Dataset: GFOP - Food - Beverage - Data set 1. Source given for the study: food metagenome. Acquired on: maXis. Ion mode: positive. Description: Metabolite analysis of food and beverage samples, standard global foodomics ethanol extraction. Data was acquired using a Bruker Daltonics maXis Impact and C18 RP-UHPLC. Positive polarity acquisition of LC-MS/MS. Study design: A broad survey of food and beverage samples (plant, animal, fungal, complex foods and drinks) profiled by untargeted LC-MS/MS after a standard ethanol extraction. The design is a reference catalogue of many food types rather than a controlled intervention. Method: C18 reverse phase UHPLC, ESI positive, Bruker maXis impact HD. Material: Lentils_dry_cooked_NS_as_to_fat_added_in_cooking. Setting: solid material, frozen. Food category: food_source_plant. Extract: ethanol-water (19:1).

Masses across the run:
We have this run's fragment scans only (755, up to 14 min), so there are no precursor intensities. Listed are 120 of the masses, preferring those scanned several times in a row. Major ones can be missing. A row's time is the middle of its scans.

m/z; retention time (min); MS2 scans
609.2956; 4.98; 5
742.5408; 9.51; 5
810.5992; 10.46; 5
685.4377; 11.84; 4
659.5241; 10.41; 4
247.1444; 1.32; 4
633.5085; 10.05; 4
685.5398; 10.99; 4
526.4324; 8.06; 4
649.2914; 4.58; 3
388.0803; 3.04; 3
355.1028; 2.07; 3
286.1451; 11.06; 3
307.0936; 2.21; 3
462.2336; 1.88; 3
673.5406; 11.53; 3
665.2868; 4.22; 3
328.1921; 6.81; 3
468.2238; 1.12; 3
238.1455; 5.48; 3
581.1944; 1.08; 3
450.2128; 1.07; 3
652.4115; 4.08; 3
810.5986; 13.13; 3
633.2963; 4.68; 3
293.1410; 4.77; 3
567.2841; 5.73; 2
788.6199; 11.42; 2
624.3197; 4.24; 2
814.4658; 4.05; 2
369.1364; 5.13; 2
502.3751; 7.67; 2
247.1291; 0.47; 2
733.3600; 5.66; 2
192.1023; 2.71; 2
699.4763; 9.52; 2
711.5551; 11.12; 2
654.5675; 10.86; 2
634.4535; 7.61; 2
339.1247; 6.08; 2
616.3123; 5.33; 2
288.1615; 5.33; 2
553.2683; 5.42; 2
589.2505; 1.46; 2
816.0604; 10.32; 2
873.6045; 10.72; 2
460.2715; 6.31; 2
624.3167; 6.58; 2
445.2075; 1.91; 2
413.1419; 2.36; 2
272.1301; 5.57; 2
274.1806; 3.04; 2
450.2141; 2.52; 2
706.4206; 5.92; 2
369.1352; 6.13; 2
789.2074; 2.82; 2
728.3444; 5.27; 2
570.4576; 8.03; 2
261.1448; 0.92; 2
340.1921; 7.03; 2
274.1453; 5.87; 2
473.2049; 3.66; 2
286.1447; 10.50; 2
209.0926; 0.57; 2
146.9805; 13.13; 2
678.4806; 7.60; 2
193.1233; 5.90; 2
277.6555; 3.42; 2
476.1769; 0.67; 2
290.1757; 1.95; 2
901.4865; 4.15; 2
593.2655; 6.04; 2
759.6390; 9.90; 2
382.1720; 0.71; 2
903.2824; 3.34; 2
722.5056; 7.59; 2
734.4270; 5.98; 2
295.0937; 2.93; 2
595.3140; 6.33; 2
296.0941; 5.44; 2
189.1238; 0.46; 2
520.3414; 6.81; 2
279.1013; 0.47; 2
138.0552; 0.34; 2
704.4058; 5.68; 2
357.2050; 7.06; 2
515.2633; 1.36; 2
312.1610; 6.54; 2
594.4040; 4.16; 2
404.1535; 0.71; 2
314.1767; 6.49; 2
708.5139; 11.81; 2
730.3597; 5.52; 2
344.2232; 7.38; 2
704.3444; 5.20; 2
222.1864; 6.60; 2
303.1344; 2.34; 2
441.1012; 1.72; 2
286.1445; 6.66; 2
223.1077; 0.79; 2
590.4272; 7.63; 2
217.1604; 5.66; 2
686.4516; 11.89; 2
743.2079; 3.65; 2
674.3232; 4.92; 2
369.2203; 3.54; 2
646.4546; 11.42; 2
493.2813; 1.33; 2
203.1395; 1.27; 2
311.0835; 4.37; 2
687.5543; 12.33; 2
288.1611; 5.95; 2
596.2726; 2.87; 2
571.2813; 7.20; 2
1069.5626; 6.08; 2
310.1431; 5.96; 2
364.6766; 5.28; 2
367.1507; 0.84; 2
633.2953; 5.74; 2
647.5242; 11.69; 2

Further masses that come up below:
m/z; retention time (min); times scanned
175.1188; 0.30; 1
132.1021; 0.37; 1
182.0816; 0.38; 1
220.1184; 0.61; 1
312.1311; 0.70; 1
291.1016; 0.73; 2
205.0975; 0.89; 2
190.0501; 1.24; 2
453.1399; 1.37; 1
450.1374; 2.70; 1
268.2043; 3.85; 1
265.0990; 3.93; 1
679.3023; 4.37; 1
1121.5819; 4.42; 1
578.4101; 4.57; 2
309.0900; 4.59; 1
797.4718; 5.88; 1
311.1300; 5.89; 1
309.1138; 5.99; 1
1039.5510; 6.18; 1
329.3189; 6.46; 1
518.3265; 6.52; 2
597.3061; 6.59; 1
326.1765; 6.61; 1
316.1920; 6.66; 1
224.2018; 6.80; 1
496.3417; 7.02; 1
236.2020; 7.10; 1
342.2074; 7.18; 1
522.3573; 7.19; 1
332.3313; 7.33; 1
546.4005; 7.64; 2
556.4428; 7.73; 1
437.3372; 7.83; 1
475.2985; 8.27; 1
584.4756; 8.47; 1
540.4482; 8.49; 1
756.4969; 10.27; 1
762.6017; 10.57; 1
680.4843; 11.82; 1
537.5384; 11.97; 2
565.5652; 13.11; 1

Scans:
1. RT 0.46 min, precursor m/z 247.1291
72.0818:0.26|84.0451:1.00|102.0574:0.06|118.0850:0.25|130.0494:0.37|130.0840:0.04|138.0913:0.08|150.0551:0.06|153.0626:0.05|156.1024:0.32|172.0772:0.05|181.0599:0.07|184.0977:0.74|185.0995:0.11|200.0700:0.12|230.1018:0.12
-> Tentatively gamma-glutamylvaline, CC(C)C(NC(=O)CCC(N)C(=O)O)C(=O)O (C10H18N2O5, [M+H]+).
Possible structures for C10H18N2O5 [M+H]+ (probability):
- gamma-glutamylvaline, CC(C)C(NC(=O)CCC(N)C(=O)O)C(=O)O, p=0.55
- 2-amino-5-[[(1S)-1-carboxybutyl]amino]-5-oxopentanoic acid, CCCC(NC(=O)CCC(N)C(=O)O)C(=O)O, p=0.04
- H-glu-val-oh, CC(C)C(NC(=O)C(N)CCC(=O)O)C(=O)O, p=0.03
- something else, p=0.38
Peak assignments:
- 72.0818 C4H10N+
- 84.0451 C4H6NO+
- 118.0850 C5H12NO2+
- 130.0494 C5H8NO3+
- 138.0913 C8H12NO+
- 150.0551 C8H8NO2+
- 156.1024 C8H14NO2+ loss of C2H5NO3
- 181.0599 C8H9N2O3+
- 184.0977 C9H14NO3+ loss of CH5NO2
- 230.1018 C10H16NO5+ loss of NH3

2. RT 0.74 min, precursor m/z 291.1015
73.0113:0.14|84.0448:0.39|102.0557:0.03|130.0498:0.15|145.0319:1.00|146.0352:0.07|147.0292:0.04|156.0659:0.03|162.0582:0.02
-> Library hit: Glutamyl-S-allylcysteine; C11H18N2O5S; [M+H]+; C(N)(CCC(=O)NC(CSCC=C)C(=O)O)C(=O)O.
Peak assignments:
- 73.0113 C3H5S+
- 84.0448 C4H6NO+
- 130.0498 C5H8NO3+ (*C(=O)CCC(N)C(=O)O)
- 145.0319 C6H9O2S+ (*C(CSCC=C)C(=O)O)
- 156.0659 C7H10NO3+
- 162.0582 C6H12NO2S+ (*NC(CSCC=C)C(=O)O)

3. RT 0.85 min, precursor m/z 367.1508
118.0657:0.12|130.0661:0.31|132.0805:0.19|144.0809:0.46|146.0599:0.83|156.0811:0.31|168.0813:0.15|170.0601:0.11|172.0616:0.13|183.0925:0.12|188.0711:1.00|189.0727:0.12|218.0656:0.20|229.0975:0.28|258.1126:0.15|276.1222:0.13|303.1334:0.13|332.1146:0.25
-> [M+H]+ of 1-beta-D-Glucopyranosyl-L-tryptophan (C17H22N2O7); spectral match. NC(Cc1cn(C2OC(CO)C(O)C(O)C2O)c2ccccc12)C(=O)O.
Peak assignments:
- 118.0657 C8H8N+
- 130.0661 C9H8N+ indolylmethyl (quinolinium)
- 132.0805 C9H10N+
- 144.0809 C10H10N+
- 146.0599 C9H8NO+
- 156.0811 C11H10N+
- 168.0813 C12H10N+
- 170.0601 C11H8NO+
- 172.0616 C7H10NO4+
- 183.0925 C12H11N2+
- 188.0711 C11H10NO2+
- 218.0656 C8H12NO6+
- 229.0975 C13H13N2O2+
- 258.1126 C15H16NO3+
- 276.1222 C15H18NO4+ loss of C2H5NO3
- 303.1334 C16H19N2O4+ loss of CH2O2 + H2O
- 332.1146 C17H18NO6+ loss of H2O + NH3

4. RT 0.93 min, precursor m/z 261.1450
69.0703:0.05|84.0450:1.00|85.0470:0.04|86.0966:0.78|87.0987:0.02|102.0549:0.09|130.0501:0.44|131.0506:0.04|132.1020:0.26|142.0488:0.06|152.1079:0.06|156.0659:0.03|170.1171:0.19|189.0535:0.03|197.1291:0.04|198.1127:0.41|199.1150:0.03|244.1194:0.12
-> gamma-Glutamylleucine, C11H20N2O5, [M+H]+, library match (level 2). SMILES CC(C)CC(NC(=O)CCC(N)C(=O)O)C(=O)O Isomers are not excluded.
Peak assignments:
- 84.0450 C4H6NO+
- 86.0966 C5H12N+
- 130.0501 C5H8NO3+
- 132.1020 C6H14NO2+
- 142.0488 C6H8NO3+
- 152.1079 C9H14NO+
- 170.1171 C9H16NO2+ loss of C2H5NO3
- 197.1291 C10H17N2O2+ loss of CH2O2 + H2O
- 198.1127 C10H16NO3+ loss of CH5NO2

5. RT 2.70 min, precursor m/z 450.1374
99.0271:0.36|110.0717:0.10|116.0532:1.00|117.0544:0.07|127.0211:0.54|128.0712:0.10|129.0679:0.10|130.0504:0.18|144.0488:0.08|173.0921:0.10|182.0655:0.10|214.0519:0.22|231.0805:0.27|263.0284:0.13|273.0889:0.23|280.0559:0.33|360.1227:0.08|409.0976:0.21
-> [M+H]+ of C17H27N3O7S2; a weak lead is CC=CSCC(NC(=O)CCC(N)C(=O)O)C(=O)NC(CS(=O)C=CC)C(=O)O or something close to it.
Peak assignments:
- 99.0271 C5H7S+
- 110.0717 C5H8N3+
- 116.0532 C5H10NS+
- 127.0211 C6H7OS+
- 128.0712 C6H10NO2+
- 129.0679 C5H9N2O2+
- 130.0504 C5H8NO3+
- 144.0488 C6H10NOS+
- 173.0921 C7H13N2O3+
- 263.0284 C6H15O7S2+
- 360.1227 C14H22N3O6S+ loss of C3H6OS

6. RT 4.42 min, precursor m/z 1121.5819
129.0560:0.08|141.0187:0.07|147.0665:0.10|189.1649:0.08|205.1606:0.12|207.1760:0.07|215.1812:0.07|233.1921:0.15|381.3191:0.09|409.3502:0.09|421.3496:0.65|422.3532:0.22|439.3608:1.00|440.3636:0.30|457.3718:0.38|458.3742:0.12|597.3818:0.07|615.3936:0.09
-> [M+H]+ of C54H88O24; a weak lead is CC1OC(OC2C(OC3C(OC4CCC5(C)C(CCC6(C)C5CC=C5C7CC(C)(C)C(O)C(OC8OC(CO)C(O)C(O)C8O)C7(C)CCC56C)C4(C)CO)OC(C(=O)O)C(O)C3O)OC(CO)C(O)C2O)C(O)C(O)C1O or something close to it. Class: Prenol lipids.
Peak assignments:
- 129.0560 C6H9O3+
- 141.0187 C6H5O4+
- 147.0665 C6H11O4+
- 189.1649 C14H21+
- 205.1606 C14H21O+
- 207.1760 C14H23O+
- 215.1812 C16H23+
- 233.1921 C16H25O+
- 381.3191 C27H41O+
- 409.3502 C29H45O+
- 439.3608 C30H47O2+
- 457.3718 C30H49O3+

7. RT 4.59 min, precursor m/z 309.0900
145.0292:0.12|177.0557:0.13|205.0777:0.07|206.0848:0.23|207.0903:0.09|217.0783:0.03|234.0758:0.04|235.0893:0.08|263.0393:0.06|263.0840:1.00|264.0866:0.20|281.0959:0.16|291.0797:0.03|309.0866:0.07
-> [M+H]+ of C17H12N2O4, probably Flazin, O=C(O)c1cc2c([nH]c3ccccc32)c(-c2ccc(CO)o2)n1.
Possible structures for C17H12N2O4 [M+H]+ (probability):
- Flazin, O=C(O)c1cc2c([nH]c3ccccc32)c(-c2ccc(CO)o2)n1, p=0.80
- something else, p=0.20
Peak assignments:
- 145.0292 C9H5O2+
- 177.0557 C10H9O3+
- 205.0777 C14H9N2+
- 235.0893 C15H11N2O+ loss of C2H2O3
- 263.0840 C16H11N2O2+ loss of CH2O2
- 281.0959 C16H13N2O3+ loss of CO
- 309.0866 C17H13N2O4+ (precursor)

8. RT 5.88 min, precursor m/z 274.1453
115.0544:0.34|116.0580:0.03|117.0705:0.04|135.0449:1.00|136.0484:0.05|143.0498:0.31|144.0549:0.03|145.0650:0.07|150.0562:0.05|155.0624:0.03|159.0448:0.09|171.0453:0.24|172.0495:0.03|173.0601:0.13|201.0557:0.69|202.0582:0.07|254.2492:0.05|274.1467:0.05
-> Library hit: Piperlonguminine; C16H19NO3; [M+H]+; c1cc(C=CC=CC(=O)NCC(C)C)cc2c1OCO2.
Peak assignments:
- 115.0544 C9H7+
- 117.0705 C9H9+
- 135.0449 C8H7O2+
- 143.0498 C10H7O+
- 145.0650 C10H9O+
- 150.0562 C8H8NO2+
- 159.0448 C10H7O2+
- 171.0453 C11H7O2+
- 173.0601 C11H9O2+ (*C=CC=Cc1ccc2c(c1)OCO2)
- 201.0557 C12H9O3+ (*C(=O)C=CC=Cc1ccc2c(c1)OCO2)
- 274.1467 C16H20NO3+ (precursor)

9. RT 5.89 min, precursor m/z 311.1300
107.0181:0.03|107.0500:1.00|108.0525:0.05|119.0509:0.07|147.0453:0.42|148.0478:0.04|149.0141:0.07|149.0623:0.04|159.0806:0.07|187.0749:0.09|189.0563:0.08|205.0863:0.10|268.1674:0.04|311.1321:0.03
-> Tentatively 5-hydroxy-1,7-bis(4-hydroxyphenyl)hepta-4,6-dien-3-one, O=C(C=C(O)C=Cc1ccc(O)cc1)CCc1ccc(O)cc1 (C19H18O4, [M+H]+).
Possible structures for C19H18O4 [M+H]+ (probability):
- 5-hydroxy-1,7-bis(4-hydroxyphenyl)hepta-4,6-dien-3-one, O=C(C=C(O)C=Cc1ccc(O)cc1)CCc1ccc(O)cc1, p=0.69
- O=C1C=C(c2ccc(O)cc2)OC(CCc2ccc(O)cc2)C1, p=0.05
- something else, p=0.26
Peak assignments:
- 107.0500 C7H7O+
- 119.0509 C8H7O+
- 147.0453 C9H7O2+
- 159.0806 C11H11O+
- 187.0749 C12H11O2+
- 189.0563 C11H9O3+
- 205.0863 C12H13O3+
- 311.1321 C19H19O4+ (precursor)

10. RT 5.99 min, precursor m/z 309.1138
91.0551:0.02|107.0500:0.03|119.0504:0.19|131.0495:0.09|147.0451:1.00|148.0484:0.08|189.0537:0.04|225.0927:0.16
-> [M+H]+, C19H16O4, O=C(C=Cc1ccc(O)cc1)CC(=O)C=Cc1ccc(O)cc1, Bisdemethoxycurcumin [level 2] The isomer 5-hydroxy-1,7-bis(4-hydroxyphenyl)hepta-1,4,6-trien-3-one (O=C(C=Cc1ccc(O)cc1)C=C(O)C=Cc1ccc(O)cc1) fits about as well.
Peak assignments:
- 91.0551 C7H7+
- 107.0500 C7H7O+
- 119.0504 C8H7O+
- 131.0495 C9H7O+
- 147.0451 C9H7O2+
- 189.0537 C11H9O3+
- 225.0927 C15H13O2+ loss of C4H4O2

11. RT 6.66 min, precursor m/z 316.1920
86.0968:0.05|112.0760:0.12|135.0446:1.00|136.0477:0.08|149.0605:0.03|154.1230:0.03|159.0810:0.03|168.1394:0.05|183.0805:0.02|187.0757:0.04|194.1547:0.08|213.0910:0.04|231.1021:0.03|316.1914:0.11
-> C19H25NO3, [M+H]+: piperettine or an isomer (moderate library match). O=C(CCCCC=Cc1ccc2c(c1)OCO2)N1CCCCC1.
Peak assignments:
- 112.0760 C6H10NO+
- 135.0446 C8H7O2+
- 187.0757 C12H11O2+
- 194.1547 C12H20NO+
- 231.1021 C14H15O3+ loss of C5H11N
- 316.1914 C19H26NO3+ (precursor)

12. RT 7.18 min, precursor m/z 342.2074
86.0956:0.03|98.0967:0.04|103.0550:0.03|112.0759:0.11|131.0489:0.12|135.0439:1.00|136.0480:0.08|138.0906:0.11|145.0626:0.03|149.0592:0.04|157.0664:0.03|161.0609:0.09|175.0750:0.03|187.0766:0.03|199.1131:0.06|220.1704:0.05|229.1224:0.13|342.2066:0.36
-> Putatively Pipernonaline (C21H27NO3, [M+H]+): O=C(C=CCCCCC=Cc1ccc2c(c1)OCO2)N1CCCCC1.
Peak assignments:
- 86.0956 C5H12N+ (*N1CCCCC1)
- 98.0967 C6H12N+
- 103.0550 C8H7+
- 112.0759 C6H10NO+ (*C(=O)N1CCCCC1)
- 131.0489 C9H7O+
- 135.0439 C8H7O2+
- 138.0906 C8H12NO+ (*C=CC(=O)N1CCCCC1)
- 149.0592 C9H9O2+ (*C=Cc1ccc2c(c1)OCO2)
- 157.0664 C11H9O+
- 161.0609 C10H9O2+ (*CC=Cc1ccc2c(c1)OCO2)
- 175.0750 C11H11O2+ (*CCC=Cc1ccc2c(c1)OCO2)
- 187.0766 C12H11O2+
- 199.1131 C14H15O+
- 220.1704 C14H22NO+ (*C=CCCCCC=CC(=O)N1CCCCC1)
- 229.1224 C15H17O2+ (*C=CCCCCC=Cc1ccc2c(c1)OCO2)
- 342.2066 C21H28NO3+ (precursor)

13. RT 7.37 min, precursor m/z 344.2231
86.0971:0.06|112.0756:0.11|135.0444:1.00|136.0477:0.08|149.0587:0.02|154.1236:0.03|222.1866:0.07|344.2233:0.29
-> Level 2: Piperolein B | C21H29NO3 | [M+H]+ | O=C(CCCCCCC=Cc1ccc2c(c1)OCO2)N1CCCCC1.
Peak assignments:
- 86.0971 C5H12N+ (*N1CCCCC1)
- 112.0756 C6H10NO+ (*C(=O)N1CCCCC1)
- 135.0444 C8H7O2+
- 154.1236 C9H16NO+ (*CCCC(=O)N1CCCCC1)
- 222.1866 C14H24NO+ (*C=CCCCCCCC(=O)N1CCCCC1)
- 344.2233 C21H30NO3+ (precursor)

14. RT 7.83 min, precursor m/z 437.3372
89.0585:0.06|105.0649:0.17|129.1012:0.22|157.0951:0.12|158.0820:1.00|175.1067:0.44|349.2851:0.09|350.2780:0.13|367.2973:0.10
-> Tentatively the lipid FA 18:2 amide of theanine (C25H44N2O4, [M+H]+).
Peak assignments:
- 105.0649 C3H9N2O2+
- 129.1012 C6H13N2O+
- 158.0820 C7H12NO3+
- 175.1067 C7H15N2O3+
- 349.2851 C21H37N2O2+ loss of C4H8O2
- 367.2973 C21H39N2O3+ loss of C4H6O

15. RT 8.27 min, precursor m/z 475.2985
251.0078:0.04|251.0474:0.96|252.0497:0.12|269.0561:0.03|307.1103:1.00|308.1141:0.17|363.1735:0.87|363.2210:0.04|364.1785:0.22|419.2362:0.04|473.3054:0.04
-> Tentatively bis(2,4-ditert-butylphenyl) hydrogen phosphate, CC(C)(C)c1ccc(OP(=O)(O)Oc2ccc(C(C)(C)C)cc2C(C)(C)C)c(C(C)(C)C)c1 (C28H43O4P, [M+H]+).
Possible structures for C28H43O4P [M+H]+ (probability):
- bis(2,4-ditert-butylphenyl) hydrogen phosphate, CC(C)(C)c1ccc(OP(=O)(O)Oc2ccc(C(C)(C)C)cc2C(C)(C)C)c(C(C)(C)C)c1, p=0.57
- something else, p=0.43
Peak assignments:
- 307.1103 C16H20O4P+
- 363.1735 C20H28O4P+
- 419.2362 C24H36O4P+ loss of C4H8

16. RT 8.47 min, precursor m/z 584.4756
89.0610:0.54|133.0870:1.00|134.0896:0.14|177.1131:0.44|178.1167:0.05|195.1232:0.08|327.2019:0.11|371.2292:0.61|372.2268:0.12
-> [M+NH4]+ of C30H62O9; a weak lead is CCCCCCCCCCCCCCOCCOCCOCCOCCOCCOCCOCCOCCO or something close to it.
Peak assignments:
- 89.0610 C4H9O2+
- 133.0870 C6H13O3+
- 177.1131 C8H17O4+
- 195.1232 C8H19O5+
- 327.2019 C14H31O8+
- 371.2292 C16H35O9+
- 372.2268 C15H34NO9+

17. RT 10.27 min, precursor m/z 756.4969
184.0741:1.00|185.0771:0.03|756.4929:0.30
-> Tentatively the lipid PC 36:8 (C44H72NO8P, [M+H-H2O]+). A better scan would help confirm this.
Peak assignments:
- 184.0741 C5H15NO4P+
- 756.4929 C44H71NO7P+ (precursor)

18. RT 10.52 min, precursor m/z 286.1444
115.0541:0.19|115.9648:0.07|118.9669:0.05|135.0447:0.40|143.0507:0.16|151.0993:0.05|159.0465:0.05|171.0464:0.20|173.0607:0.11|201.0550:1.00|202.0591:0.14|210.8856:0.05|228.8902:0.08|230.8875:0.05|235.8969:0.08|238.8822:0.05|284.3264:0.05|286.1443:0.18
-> Tentative: Piperine (C17H19NO3, [M+H]+), O=C(C=CC=Cc1ccc2c(c1)OCO2)N1CCCCC1, or a close isomer.
Peak assignments:
- 115.0541 C9H7+
- 135.0447 C8H7O2+
- 143.0507 C10H7O+
- 159.0465 C10H7O2+
- 171.0464 C11H7O2+
- 173.0607 C11H9O2+
- 201.0550 C12H9O3+ loss of C5H11N
- 286.1443 C17H20NO3+ (precursor)

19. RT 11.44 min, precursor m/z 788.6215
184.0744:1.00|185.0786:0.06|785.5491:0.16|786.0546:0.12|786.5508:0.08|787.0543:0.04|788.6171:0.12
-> Level 3: PC 36:1 | C44H86NO8P | [M+H]+.

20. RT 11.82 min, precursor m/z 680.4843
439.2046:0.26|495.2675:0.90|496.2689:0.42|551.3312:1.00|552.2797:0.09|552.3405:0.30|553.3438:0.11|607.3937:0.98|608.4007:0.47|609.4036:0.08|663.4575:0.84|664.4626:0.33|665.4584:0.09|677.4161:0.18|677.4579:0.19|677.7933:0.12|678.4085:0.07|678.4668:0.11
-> [M+NH4]+ of C42H63O4P, probably Tris(2,4-di-tert-butylphenyl)phosphate, CC(C)(C)c1ccc(OP(=O)(Oc2ccc(C(C)(C)C)cc2C(C)(C)C)Oc2ccc(C(C)(C)C)cc2C(C)(C)C)c(C(C)(C)C)c1.
Possible structures for C42H63O4P [M+NH4]+ (probability):
- Tris(2,4-di-tert-butylphenyl)phosphate, CC(C)(C)c1ccc(OP(=O)(Oc2ccc(C(C)(C)C)cc2C(C)(C)C)Oc2ccc(C(C)(C)C)cc2C(C)(C)C)c(C(C)(C)C)c1, p=0.82
- something else, p=0.18
Peak assignments:
- 439.2046 C26H32O4P+
- 495.2675 C30H40O4P+
- 551.3312 C34H48O4P+
- 607.3937 C38H56O4P+ loss of C4H11N
- 663.4575 C42H64O4P+ loss of NH3

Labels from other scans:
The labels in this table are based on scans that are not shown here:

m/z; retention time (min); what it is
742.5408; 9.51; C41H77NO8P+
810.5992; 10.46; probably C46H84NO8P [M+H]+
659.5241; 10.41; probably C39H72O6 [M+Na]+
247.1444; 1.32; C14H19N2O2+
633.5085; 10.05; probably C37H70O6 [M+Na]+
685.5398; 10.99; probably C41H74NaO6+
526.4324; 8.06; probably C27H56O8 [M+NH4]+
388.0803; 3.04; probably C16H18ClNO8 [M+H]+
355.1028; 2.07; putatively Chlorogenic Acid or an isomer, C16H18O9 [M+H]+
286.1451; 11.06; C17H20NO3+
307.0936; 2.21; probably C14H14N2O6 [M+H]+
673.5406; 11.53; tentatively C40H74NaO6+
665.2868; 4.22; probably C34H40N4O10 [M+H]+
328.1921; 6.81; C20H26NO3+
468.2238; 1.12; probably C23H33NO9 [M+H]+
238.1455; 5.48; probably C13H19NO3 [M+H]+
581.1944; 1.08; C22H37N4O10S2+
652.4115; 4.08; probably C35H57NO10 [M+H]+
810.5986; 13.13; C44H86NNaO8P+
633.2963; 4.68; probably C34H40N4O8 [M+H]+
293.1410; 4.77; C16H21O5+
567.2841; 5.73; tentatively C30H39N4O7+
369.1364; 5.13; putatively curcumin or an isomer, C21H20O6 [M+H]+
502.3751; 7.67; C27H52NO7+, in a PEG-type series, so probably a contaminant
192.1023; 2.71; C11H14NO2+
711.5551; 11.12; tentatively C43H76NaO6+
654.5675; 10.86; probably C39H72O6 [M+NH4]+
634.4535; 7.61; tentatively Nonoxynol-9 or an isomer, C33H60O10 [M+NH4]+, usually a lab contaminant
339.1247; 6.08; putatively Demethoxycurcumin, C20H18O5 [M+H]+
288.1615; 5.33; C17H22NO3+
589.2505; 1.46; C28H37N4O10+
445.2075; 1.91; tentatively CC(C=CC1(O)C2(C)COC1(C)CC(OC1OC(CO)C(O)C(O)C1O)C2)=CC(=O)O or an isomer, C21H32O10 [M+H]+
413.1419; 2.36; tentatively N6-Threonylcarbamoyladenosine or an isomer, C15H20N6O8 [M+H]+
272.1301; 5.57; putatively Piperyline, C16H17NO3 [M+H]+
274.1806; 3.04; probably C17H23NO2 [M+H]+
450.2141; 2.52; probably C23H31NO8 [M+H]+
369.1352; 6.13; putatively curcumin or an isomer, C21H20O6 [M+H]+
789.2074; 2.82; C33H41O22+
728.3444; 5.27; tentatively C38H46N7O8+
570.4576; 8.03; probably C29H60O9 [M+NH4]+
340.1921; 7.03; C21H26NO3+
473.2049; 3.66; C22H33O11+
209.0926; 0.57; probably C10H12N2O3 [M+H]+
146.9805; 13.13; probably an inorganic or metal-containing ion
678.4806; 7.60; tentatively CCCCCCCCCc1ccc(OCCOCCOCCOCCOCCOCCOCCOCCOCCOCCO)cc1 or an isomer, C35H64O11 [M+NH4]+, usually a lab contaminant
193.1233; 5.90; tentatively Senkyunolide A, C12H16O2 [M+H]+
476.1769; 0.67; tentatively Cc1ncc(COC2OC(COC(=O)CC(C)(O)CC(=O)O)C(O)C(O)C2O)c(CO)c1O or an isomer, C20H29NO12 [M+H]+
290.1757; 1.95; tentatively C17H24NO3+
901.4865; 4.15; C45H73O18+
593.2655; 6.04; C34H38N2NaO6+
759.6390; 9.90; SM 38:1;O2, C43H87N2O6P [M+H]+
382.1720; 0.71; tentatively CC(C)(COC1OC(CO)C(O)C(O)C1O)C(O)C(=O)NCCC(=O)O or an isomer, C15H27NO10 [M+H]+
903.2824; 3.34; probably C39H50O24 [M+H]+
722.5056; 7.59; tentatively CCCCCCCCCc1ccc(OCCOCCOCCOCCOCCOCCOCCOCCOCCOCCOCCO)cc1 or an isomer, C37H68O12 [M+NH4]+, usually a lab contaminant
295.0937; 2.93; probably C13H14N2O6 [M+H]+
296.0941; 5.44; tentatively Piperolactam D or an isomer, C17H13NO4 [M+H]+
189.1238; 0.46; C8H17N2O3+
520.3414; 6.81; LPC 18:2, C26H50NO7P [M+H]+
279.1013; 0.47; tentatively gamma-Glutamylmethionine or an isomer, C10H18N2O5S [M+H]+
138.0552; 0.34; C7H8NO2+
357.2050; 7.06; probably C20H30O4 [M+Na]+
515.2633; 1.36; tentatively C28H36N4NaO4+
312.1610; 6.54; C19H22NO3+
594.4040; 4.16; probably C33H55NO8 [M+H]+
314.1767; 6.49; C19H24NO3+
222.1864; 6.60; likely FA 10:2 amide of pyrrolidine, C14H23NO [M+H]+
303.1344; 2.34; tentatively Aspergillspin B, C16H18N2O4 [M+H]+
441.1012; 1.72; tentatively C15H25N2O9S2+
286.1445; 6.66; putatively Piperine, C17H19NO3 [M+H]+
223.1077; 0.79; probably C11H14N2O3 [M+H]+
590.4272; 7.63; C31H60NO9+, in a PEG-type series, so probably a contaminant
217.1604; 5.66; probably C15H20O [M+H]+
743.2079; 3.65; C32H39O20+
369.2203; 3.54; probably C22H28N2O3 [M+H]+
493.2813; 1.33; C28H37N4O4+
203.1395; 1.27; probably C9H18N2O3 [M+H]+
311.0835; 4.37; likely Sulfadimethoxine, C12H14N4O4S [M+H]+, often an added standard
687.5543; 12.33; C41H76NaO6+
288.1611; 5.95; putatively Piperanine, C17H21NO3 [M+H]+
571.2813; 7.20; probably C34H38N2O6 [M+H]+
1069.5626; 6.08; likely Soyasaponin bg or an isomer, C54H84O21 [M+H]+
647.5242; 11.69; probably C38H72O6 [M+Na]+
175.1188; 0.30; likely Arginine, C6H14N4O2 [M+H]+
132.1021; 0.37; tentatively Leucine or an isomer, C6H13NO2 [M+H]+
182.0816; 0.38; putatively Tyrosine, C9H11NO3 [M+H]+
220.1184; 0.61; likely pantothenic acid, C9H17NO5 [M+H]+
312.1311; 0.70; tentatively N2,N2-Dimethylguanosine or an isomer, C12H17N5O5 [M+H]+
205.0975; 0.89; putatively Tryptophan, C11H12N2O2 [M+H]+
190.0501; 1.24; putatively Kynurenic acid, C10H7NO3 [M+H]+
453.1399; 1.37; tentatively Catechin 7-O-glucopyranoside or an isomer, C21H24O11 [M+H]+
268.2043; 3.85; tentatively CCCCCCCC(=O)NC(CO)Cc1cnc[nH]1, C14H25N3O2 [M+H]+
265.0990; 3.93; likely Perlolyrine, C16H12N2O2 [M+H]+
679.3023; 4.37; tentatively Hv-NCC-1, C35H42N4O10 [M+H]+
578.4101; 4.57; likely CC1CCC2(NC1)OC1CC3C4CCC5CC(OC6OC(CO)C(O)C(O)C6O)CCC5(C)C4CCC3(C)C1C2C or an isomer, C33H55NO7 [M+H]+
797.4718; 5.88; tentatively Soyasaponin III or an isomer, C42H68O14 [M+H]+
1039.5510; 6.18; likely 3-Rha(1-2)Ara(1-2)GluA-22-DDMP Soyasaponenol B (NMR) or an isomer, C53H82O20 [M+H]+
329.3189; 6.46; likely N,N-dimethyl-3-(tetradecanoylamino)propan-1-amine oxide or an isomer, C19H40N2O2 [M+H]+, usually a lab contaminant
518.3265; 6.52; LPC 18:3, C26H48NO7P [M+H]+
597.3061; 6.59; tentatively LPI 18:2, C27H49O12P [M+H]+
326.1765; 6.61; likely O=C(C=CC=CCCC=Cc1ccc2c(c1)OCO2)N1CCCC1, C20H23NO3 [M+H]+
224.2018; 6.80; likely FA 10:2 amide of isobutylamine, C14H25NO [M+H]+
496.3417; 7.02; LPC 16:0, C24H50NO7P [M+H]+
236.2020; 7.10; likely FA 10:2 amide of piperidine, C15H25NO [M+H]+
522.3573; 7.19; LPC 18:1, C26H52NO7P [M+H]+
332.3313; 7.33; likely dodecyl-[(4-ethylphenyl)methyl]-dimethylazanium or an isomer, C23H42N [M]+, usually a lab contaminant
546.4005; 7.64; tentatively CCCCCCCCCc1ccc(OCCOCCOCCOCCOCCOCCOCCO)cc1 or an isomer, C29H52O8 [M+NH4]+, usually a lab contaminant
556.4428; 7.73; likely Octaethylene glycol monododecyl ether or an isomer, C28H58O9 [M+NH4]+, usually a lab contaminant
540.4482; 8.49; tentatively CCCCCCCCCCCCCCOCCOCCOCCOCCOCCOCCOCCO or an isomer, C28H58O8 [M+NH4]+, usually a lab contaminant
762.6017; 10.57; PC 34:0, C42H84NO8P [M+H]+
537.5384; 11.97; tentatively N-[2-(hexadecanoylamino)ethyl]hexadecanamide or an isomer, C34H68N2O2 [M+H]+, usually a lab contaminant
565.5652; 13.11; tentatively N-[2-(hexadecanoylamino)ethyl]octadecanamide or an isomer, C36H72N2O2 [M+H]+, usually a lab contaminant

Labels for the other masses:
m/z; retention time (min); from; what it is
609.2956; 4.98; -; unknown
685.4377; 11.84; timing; probably [M+Na]+ of the molecule that gives 680.4843 (likely Tris(2,4-di-tert-butylphenyl)phosphate), usually a lab contaminant
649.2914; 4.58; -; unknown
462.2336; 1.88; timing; probably [M+NH4]+ of the molecule that gives 445.2075 (C21H32O10)
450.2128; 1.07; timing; probably [M+H-H2O]+ of the molecule that gives 468.2238 (C23H33NO9)
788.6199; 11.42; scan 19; PC 36:1, C44H86NO8P [M+H]+
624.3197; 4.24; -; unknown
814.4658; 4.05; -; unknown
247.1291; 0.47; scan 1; tentatively gamma-glutamylvaline, C10H18N2O5 [M+H]+
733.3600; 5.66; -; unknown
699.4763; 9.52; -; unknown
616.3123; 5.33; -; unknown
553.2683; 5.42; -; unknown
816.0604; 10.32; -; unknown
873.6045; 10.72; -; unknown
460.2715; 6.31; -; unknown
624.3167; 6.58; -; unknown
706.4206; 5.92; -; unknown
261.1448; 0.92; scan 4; putatively gamma-Glutamylleucine or an isomer, C11H20N2O5 [M+H]+
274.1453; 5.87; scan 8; putatively Piperlonguminine, C16H19NO3 [M+H]+
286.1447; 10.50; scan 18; tentatively Piperine or an isomer, C17H19NO3 [M+H]+
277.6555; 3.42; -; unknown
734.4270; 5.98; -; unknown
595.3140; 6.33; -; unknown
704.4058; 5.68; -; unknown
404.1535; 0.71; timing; probably [M+Na]+ of the molecule that gives 382.1720 (C15H27NO10)
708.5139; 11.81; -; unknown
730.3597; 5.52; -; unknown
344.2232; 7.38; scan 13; putatively Piperolein B, C21H29NO3 [M+H]+
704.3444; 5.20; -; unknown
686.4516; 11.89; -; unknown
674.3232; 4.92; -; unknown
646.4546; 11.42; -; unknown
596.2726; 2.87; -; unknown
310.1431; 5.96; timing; probably [M+Na]+ of the molecule that gives 288.1611 (putatively Piperanine)
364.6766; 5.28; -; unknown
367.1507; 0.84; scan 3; putatively 1-beta-D-Glucopyranosyl-L-tryptophan, C17H22N2O7 [M+H]+
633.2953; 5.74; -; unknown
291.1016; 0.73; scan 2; putatively Glutamyl-S-allylcysteine, C11H18N2O5S [M+H]+
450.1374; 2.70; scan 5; tentatively CC=CSCC(NC(=O)CCC(N)C(=O)O)C(=O)NC(CS(=O)C=CC)C(=O)O or an isomer, C17H27N3O7S2 [M+H]+
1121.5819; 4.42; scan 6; tentatively CC1OC(OC2C(OC3C(OC4CCC5(C)C(CCC6(C)C5CC=C5C7CC(C)(C)C(O)C(OC8OC(CO)C(O)C(O)C8O)C7(C)CCC56C)C4(C)CO)OC(C(=O)O)C(O)C3O)OC(CO)C(O)C2O)C(O)C(O)C1O or an isomer, C54H88O24 [M+H]+
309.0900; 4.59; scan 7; likely Flazin, C17H12N2O4 [M+H]+
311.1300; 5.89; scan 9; tentatively 5-hydroxy-1,7-bis(4-hydroxyphenyl)hepta-4,6-dien-3-one, C19H18O4 [M+H]+
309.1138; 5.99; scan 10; putatively Bisdemethoxycurcumin or an isomer, C19H16O4 [M+H]+
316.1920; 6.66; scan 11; tentatively piperettine or an isomer, C19H25NO3 [M+H]+
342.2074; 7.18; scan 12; putatively Pipernonaline, C21H27NO3 [M+H]+
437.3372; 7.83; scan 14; tentatively FA 18:2 amide of theanine, C25H44N2O4 [M+H]+
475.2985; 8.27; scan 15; tentatively bis(2,4-ditert-butylphenyl) hydrogen phosphate, C28H43O4P [M+H]+, usually a lab contaminant
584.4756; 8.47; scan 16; tentatively CCCCCCCCCCCCCCOCCOCCOCCOCCOCCOCCOCCOCCO or an isomer, C30H62O9 [M+NH4]+, usually a lab contaminant
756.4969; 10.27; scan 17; tentatively PC 36:8, C44H72NO8P [M+H-H2O]+
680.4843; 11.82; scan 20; likely Tris(2,4-di-tert-butylphenyl)phosphate, C42H63O4P [M+NH4]+, usually a lab contaminant

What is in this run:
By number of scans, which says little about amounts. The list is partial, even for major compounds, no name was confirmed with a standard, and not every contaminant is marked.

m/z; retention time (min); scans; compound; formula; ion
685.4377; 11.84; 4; likely Tris(2,4-di-tert-butylphenyl)phosphate, usually a lab contaminant; C42H63O4P; probably [M+Na]+
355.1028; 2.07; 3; putatively Chlorogenic Acid or an isomer; C16H18O9; [M+H]+
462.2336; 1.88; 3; tentatively CC(C=CC1(O)C2(C)COC1(C)CC(OC1OC(CO)C(O)C(O)C1O)C2)=CC(=O)O or an isomer; C21H32O10; probably [M+NH4]+
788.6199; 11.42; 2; PC 36:1; C44H86NO8P; [M+H]+
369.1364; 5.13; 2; putatively curcumin or an isomer; C21H20O6; [M+H]+
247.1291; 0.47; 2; tentatively gamma-glutamylvaline; C10H18N2O5; [M+H]+
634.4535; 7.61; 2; tentatively Nonoxynol-9 or an isomer, usually a lab contaminant; C33H60O10; [M+NH4]+
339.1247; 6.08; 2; putatively Demethoxycurcumin; C20H18O5; [M+H]+
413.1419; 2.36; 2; tentatively N6-Threonylcarbamoyladenosine or an isomer; C15H20N6O8; [M+H]+
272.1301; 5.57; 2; putatively Piperyline; C16H17NO3; [M+H]+
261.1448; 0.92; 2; putatively gamma-Glutamylleucine or an isomer; C11H20N2O5; [M+H]+
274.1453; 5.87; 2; putatively Piperlonguminine; C16H19NO3; [M+H]+
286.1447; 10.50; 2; tentatively Piperine or an isomer; C17H19NO3; [M+H]+
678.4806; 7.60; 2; tentatively CCCCCCCCCc1ccc(OCCOCCOCCOCCOCCOCCOCCOCCOCCOCCO)cc1 or an isomer, usually a lab contaminant; C35H64O11; [M+NH4]+
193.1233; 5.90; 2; tentatively Senkyunolide A; C12H16O2; [M+H]+
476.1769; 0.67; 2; tentatively Cc1ncc(COC2OC(COC(=O)CC(C)(O)CC(=O)O)C(O)C(O)C2O)c(CO)c1O or an isomer; C20H29NO12; [M+H]+
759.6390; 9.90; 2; SM 38:1;O2; C43H87N2O6P; [M+H]+
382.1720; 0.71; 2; tentatively CC(C)(COC1OC(CO)C(O)C(O)C1O)C(O)C(=O)NCCC(=O)O or an isomer; C15H27NO10; [M+H]+
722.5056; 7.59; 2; tentatively CCCCCCCCCc1ccc(OCCOCCOCCOCCOCCOCCOCCOCCOCCOCCOCCO)cc1 or an isomer, usually a lab contaminant; C37H68O12; [M+NH4]+
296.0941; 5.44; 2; tentatively Piperolactam D or an isomer; C17H13NO4; [M+H]+
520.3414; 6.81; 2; LPC 18:2; C26H50NO7P; [M+H]+
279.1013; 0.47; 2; tentatively gamma-Glutamylmethionine or an isomer; C10H18N2O5S; [M+H]+
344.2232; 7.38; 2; putatively Piperolein B; C21H29NO3; [M+H]+
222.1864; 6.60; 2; likely FA 10:2 amide of pyrrolidine; C14H23NO; [M+H]+
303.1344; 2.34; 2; tentatively Aspergillspin B; C16H18N2O4; [M+H]+
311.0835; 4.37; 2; likely Sulfadimethoxine, often an added standard; C12H14N4O4S; [M+H]+
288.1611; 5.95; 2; putatively Piperanine; C17H21NO3; [M+H]+
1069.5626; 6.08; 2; likely Soyasaponin bg or an isomer; C54H84O21; [M+H]+
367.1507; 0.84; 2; putatively 1-beta-D-Glucopyranosyl-L-tryptophan; C17H22N2O7; [M+H]+
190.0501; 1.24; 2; putatively Kynurenic acid; C10H7NO3; [M+H]+
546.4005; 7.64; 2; tentatively CCCCCCCCCc1ccc(OCCOCCOCCOCCOCCOCCOCCO)cc1 or an isomer, usually a lab contaminant; C29H52O8; [M+NH4]+
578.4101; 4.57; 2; likely CC1CCC2(NC1)OC1CC3C4CCC5CC(OC6OC(CO)C(O)C(O)C6O)CCC5(C)C4CCC3(C)C1C2C or an isomer; C33H55NO7; [M+H]+
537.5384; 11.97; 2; tentatively N-[2-(hexadecanoylamino)ethyl]hexadecanamide or an isomer, usually a lab contaminant; C34H68N2O2; [M+H]+
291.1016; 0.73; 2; putatively Glutamyl-S-allylcysteine; C11H18N2O5S; [M+H]+
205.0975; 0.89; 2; putatively Tryptophan; C11H12N2O2; [M+H]+
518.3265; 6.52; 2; LPC 18:3; C26H48NO7P; [M+H]+
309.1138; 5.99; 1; putatively Bisdemethoxycurcumin or an isomer; C19H16O4; [M+H]+
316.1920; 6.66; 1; tentatively piperettine or an isomer; C19H25NO3; [M+H]+
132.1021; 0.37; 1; tentatively Leucine or an isomer; C6H13NO2; [M+H]+
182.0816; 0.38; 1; putatively Tyrosine; C9H11NO3; [M+H]+
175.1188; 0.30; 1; likely Arginine; C6H14N4O2; [M+H]+
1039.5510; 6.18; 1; likely 3-Rha(1-2)Ara(1-2)GluA-22-DDMP Soyasaponenol B (NMR) or an isomer; C53H82O20; [M+H]+
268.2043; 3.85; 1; tentatively CCCCCCCC(=O)NC(CO)Cc1cnc[nH]1; C14H25N3O2; [M+H]+
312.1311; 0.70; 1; tentatively N2,N2-Dimethylguanosine or an isomer; C12H17N5O5; [M+H]+
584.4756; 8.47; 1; tentatively CCCCCCCCCCCCCCOCCOCCOCCOCCOCCOCCOCCOCCO or an isomer, usually a lab contaminant; C30H62O9; [M+NH4]+
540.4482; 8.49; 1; tentatively CCCCCCCCCCCCCCOCCOCCOCCOCCOCCOCCOCCO or an isomer, usually a lab contaminant; C28H58O8; [M+NH4]+
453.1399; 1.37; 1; tentatively Catechin 7-O-glucopyranoside or an isomer; C21H24O11; [M+H]+
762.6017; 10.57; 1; PC 34:0; C42H84NO8P; [M+H]+
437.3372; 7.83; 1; tentatively FA 18:2 amide of theanine; C25H44N2O4; [M+H]+
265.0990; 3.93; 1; likely Perlolyrine; C16H12N2O2; [M+H]+
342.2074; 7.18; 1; putatively Pipernonaline; C21H27NO3; [M+H]+
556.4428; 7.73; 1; likely Octaethylene glycol monododecyl ether or an isomer, usually a lab contaminant; C28H58O9; [M+NH4]+
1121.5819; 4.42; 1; tentatively CC1OC(OC2C(OC3C(OC4CCC5(C)C(CCC6(C)C5CC=C5C7CC(C)(C)C(O)C(OC8OC(CO)C(O)C(O)C8O)C7(C)CCC56C)C4(C)CO)OC(C(=O)O)C(O)C3O)OC(CO)C(O)C2O)C(O)C(O)C1O or an isomer; C54H88O24; [M+H]+
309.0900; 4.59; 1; likely Flazin; C17H12N2O4; [M+H]+
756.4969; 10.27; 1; tentatively PC 36:8; C44H72NO8P; [M+H-H2O]+
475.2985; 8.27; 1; tentatively bis(2,4-ditert-butylphenyl) hydrogen phosphate, usually a lab contaminant; C28H43O4P; [M+H]+
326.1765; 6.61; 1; likely O=C(C=CC=CCCC=Cc1ccc2c(c1)OCO2)N1CCCC1; C20H23NO3; [M+H]+
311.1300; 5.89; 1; tentatively 5-hydroxy-1,7-bis(4-hydroxyphenyl)hepta-4,6-dien-3-one; C19H18O4; [M+H]+
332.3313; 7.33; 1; likely dodecyl-[(4-ethylphenyl)methyl]-dimethylazanium or an isomer, usually a lab contaminant; C23H42N; [M]+
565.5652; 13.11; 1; tentatively N-[2-(hexadecanoylamino)ethyl]octadecanamide or an isomer, usually a lab contaminant; C36H72N2O2; [M+H]+
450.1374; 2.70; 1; tentatively CC=CSCC(NC(=O)CCC(N)C(=O)O)C(=O)NC(CS(=O)C=CC)C(=O)O or an isomer; C17H27N3O7S2; [M+H]+
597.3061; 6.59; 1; tentatively LPI 18:2; C27H49O12P; [M+H]+
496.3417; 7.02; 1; LPC 16:0; C24H50NO7P; [M+H]+
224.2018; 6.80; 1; likely FA 10:2 amide of isobutylamine; C14H25NO; [M+H]+
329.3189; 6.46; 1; likely N,N-dimethyl-3-(tetradecanoylamino)propan-1-amine oxide or an isomer, usually a lab contaminant; C19H40N2O2; [M+H]+
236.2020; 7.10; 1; likely FA 10:2 amide of piperidine; C15H25NO; [M+H]+
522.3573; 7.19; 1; LPC 18:1; C26H52NO7P; [M+H]+
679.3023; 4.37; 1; tentatively Hv-NCC-1; C35H42N4O10; [M+H]+
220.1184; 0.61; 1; likely pantothenic acid; C9H17NO5; [M+H]+
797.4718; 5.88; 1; tentatively Soyasaponin III or an isomer; C42H68O14; [M+H]+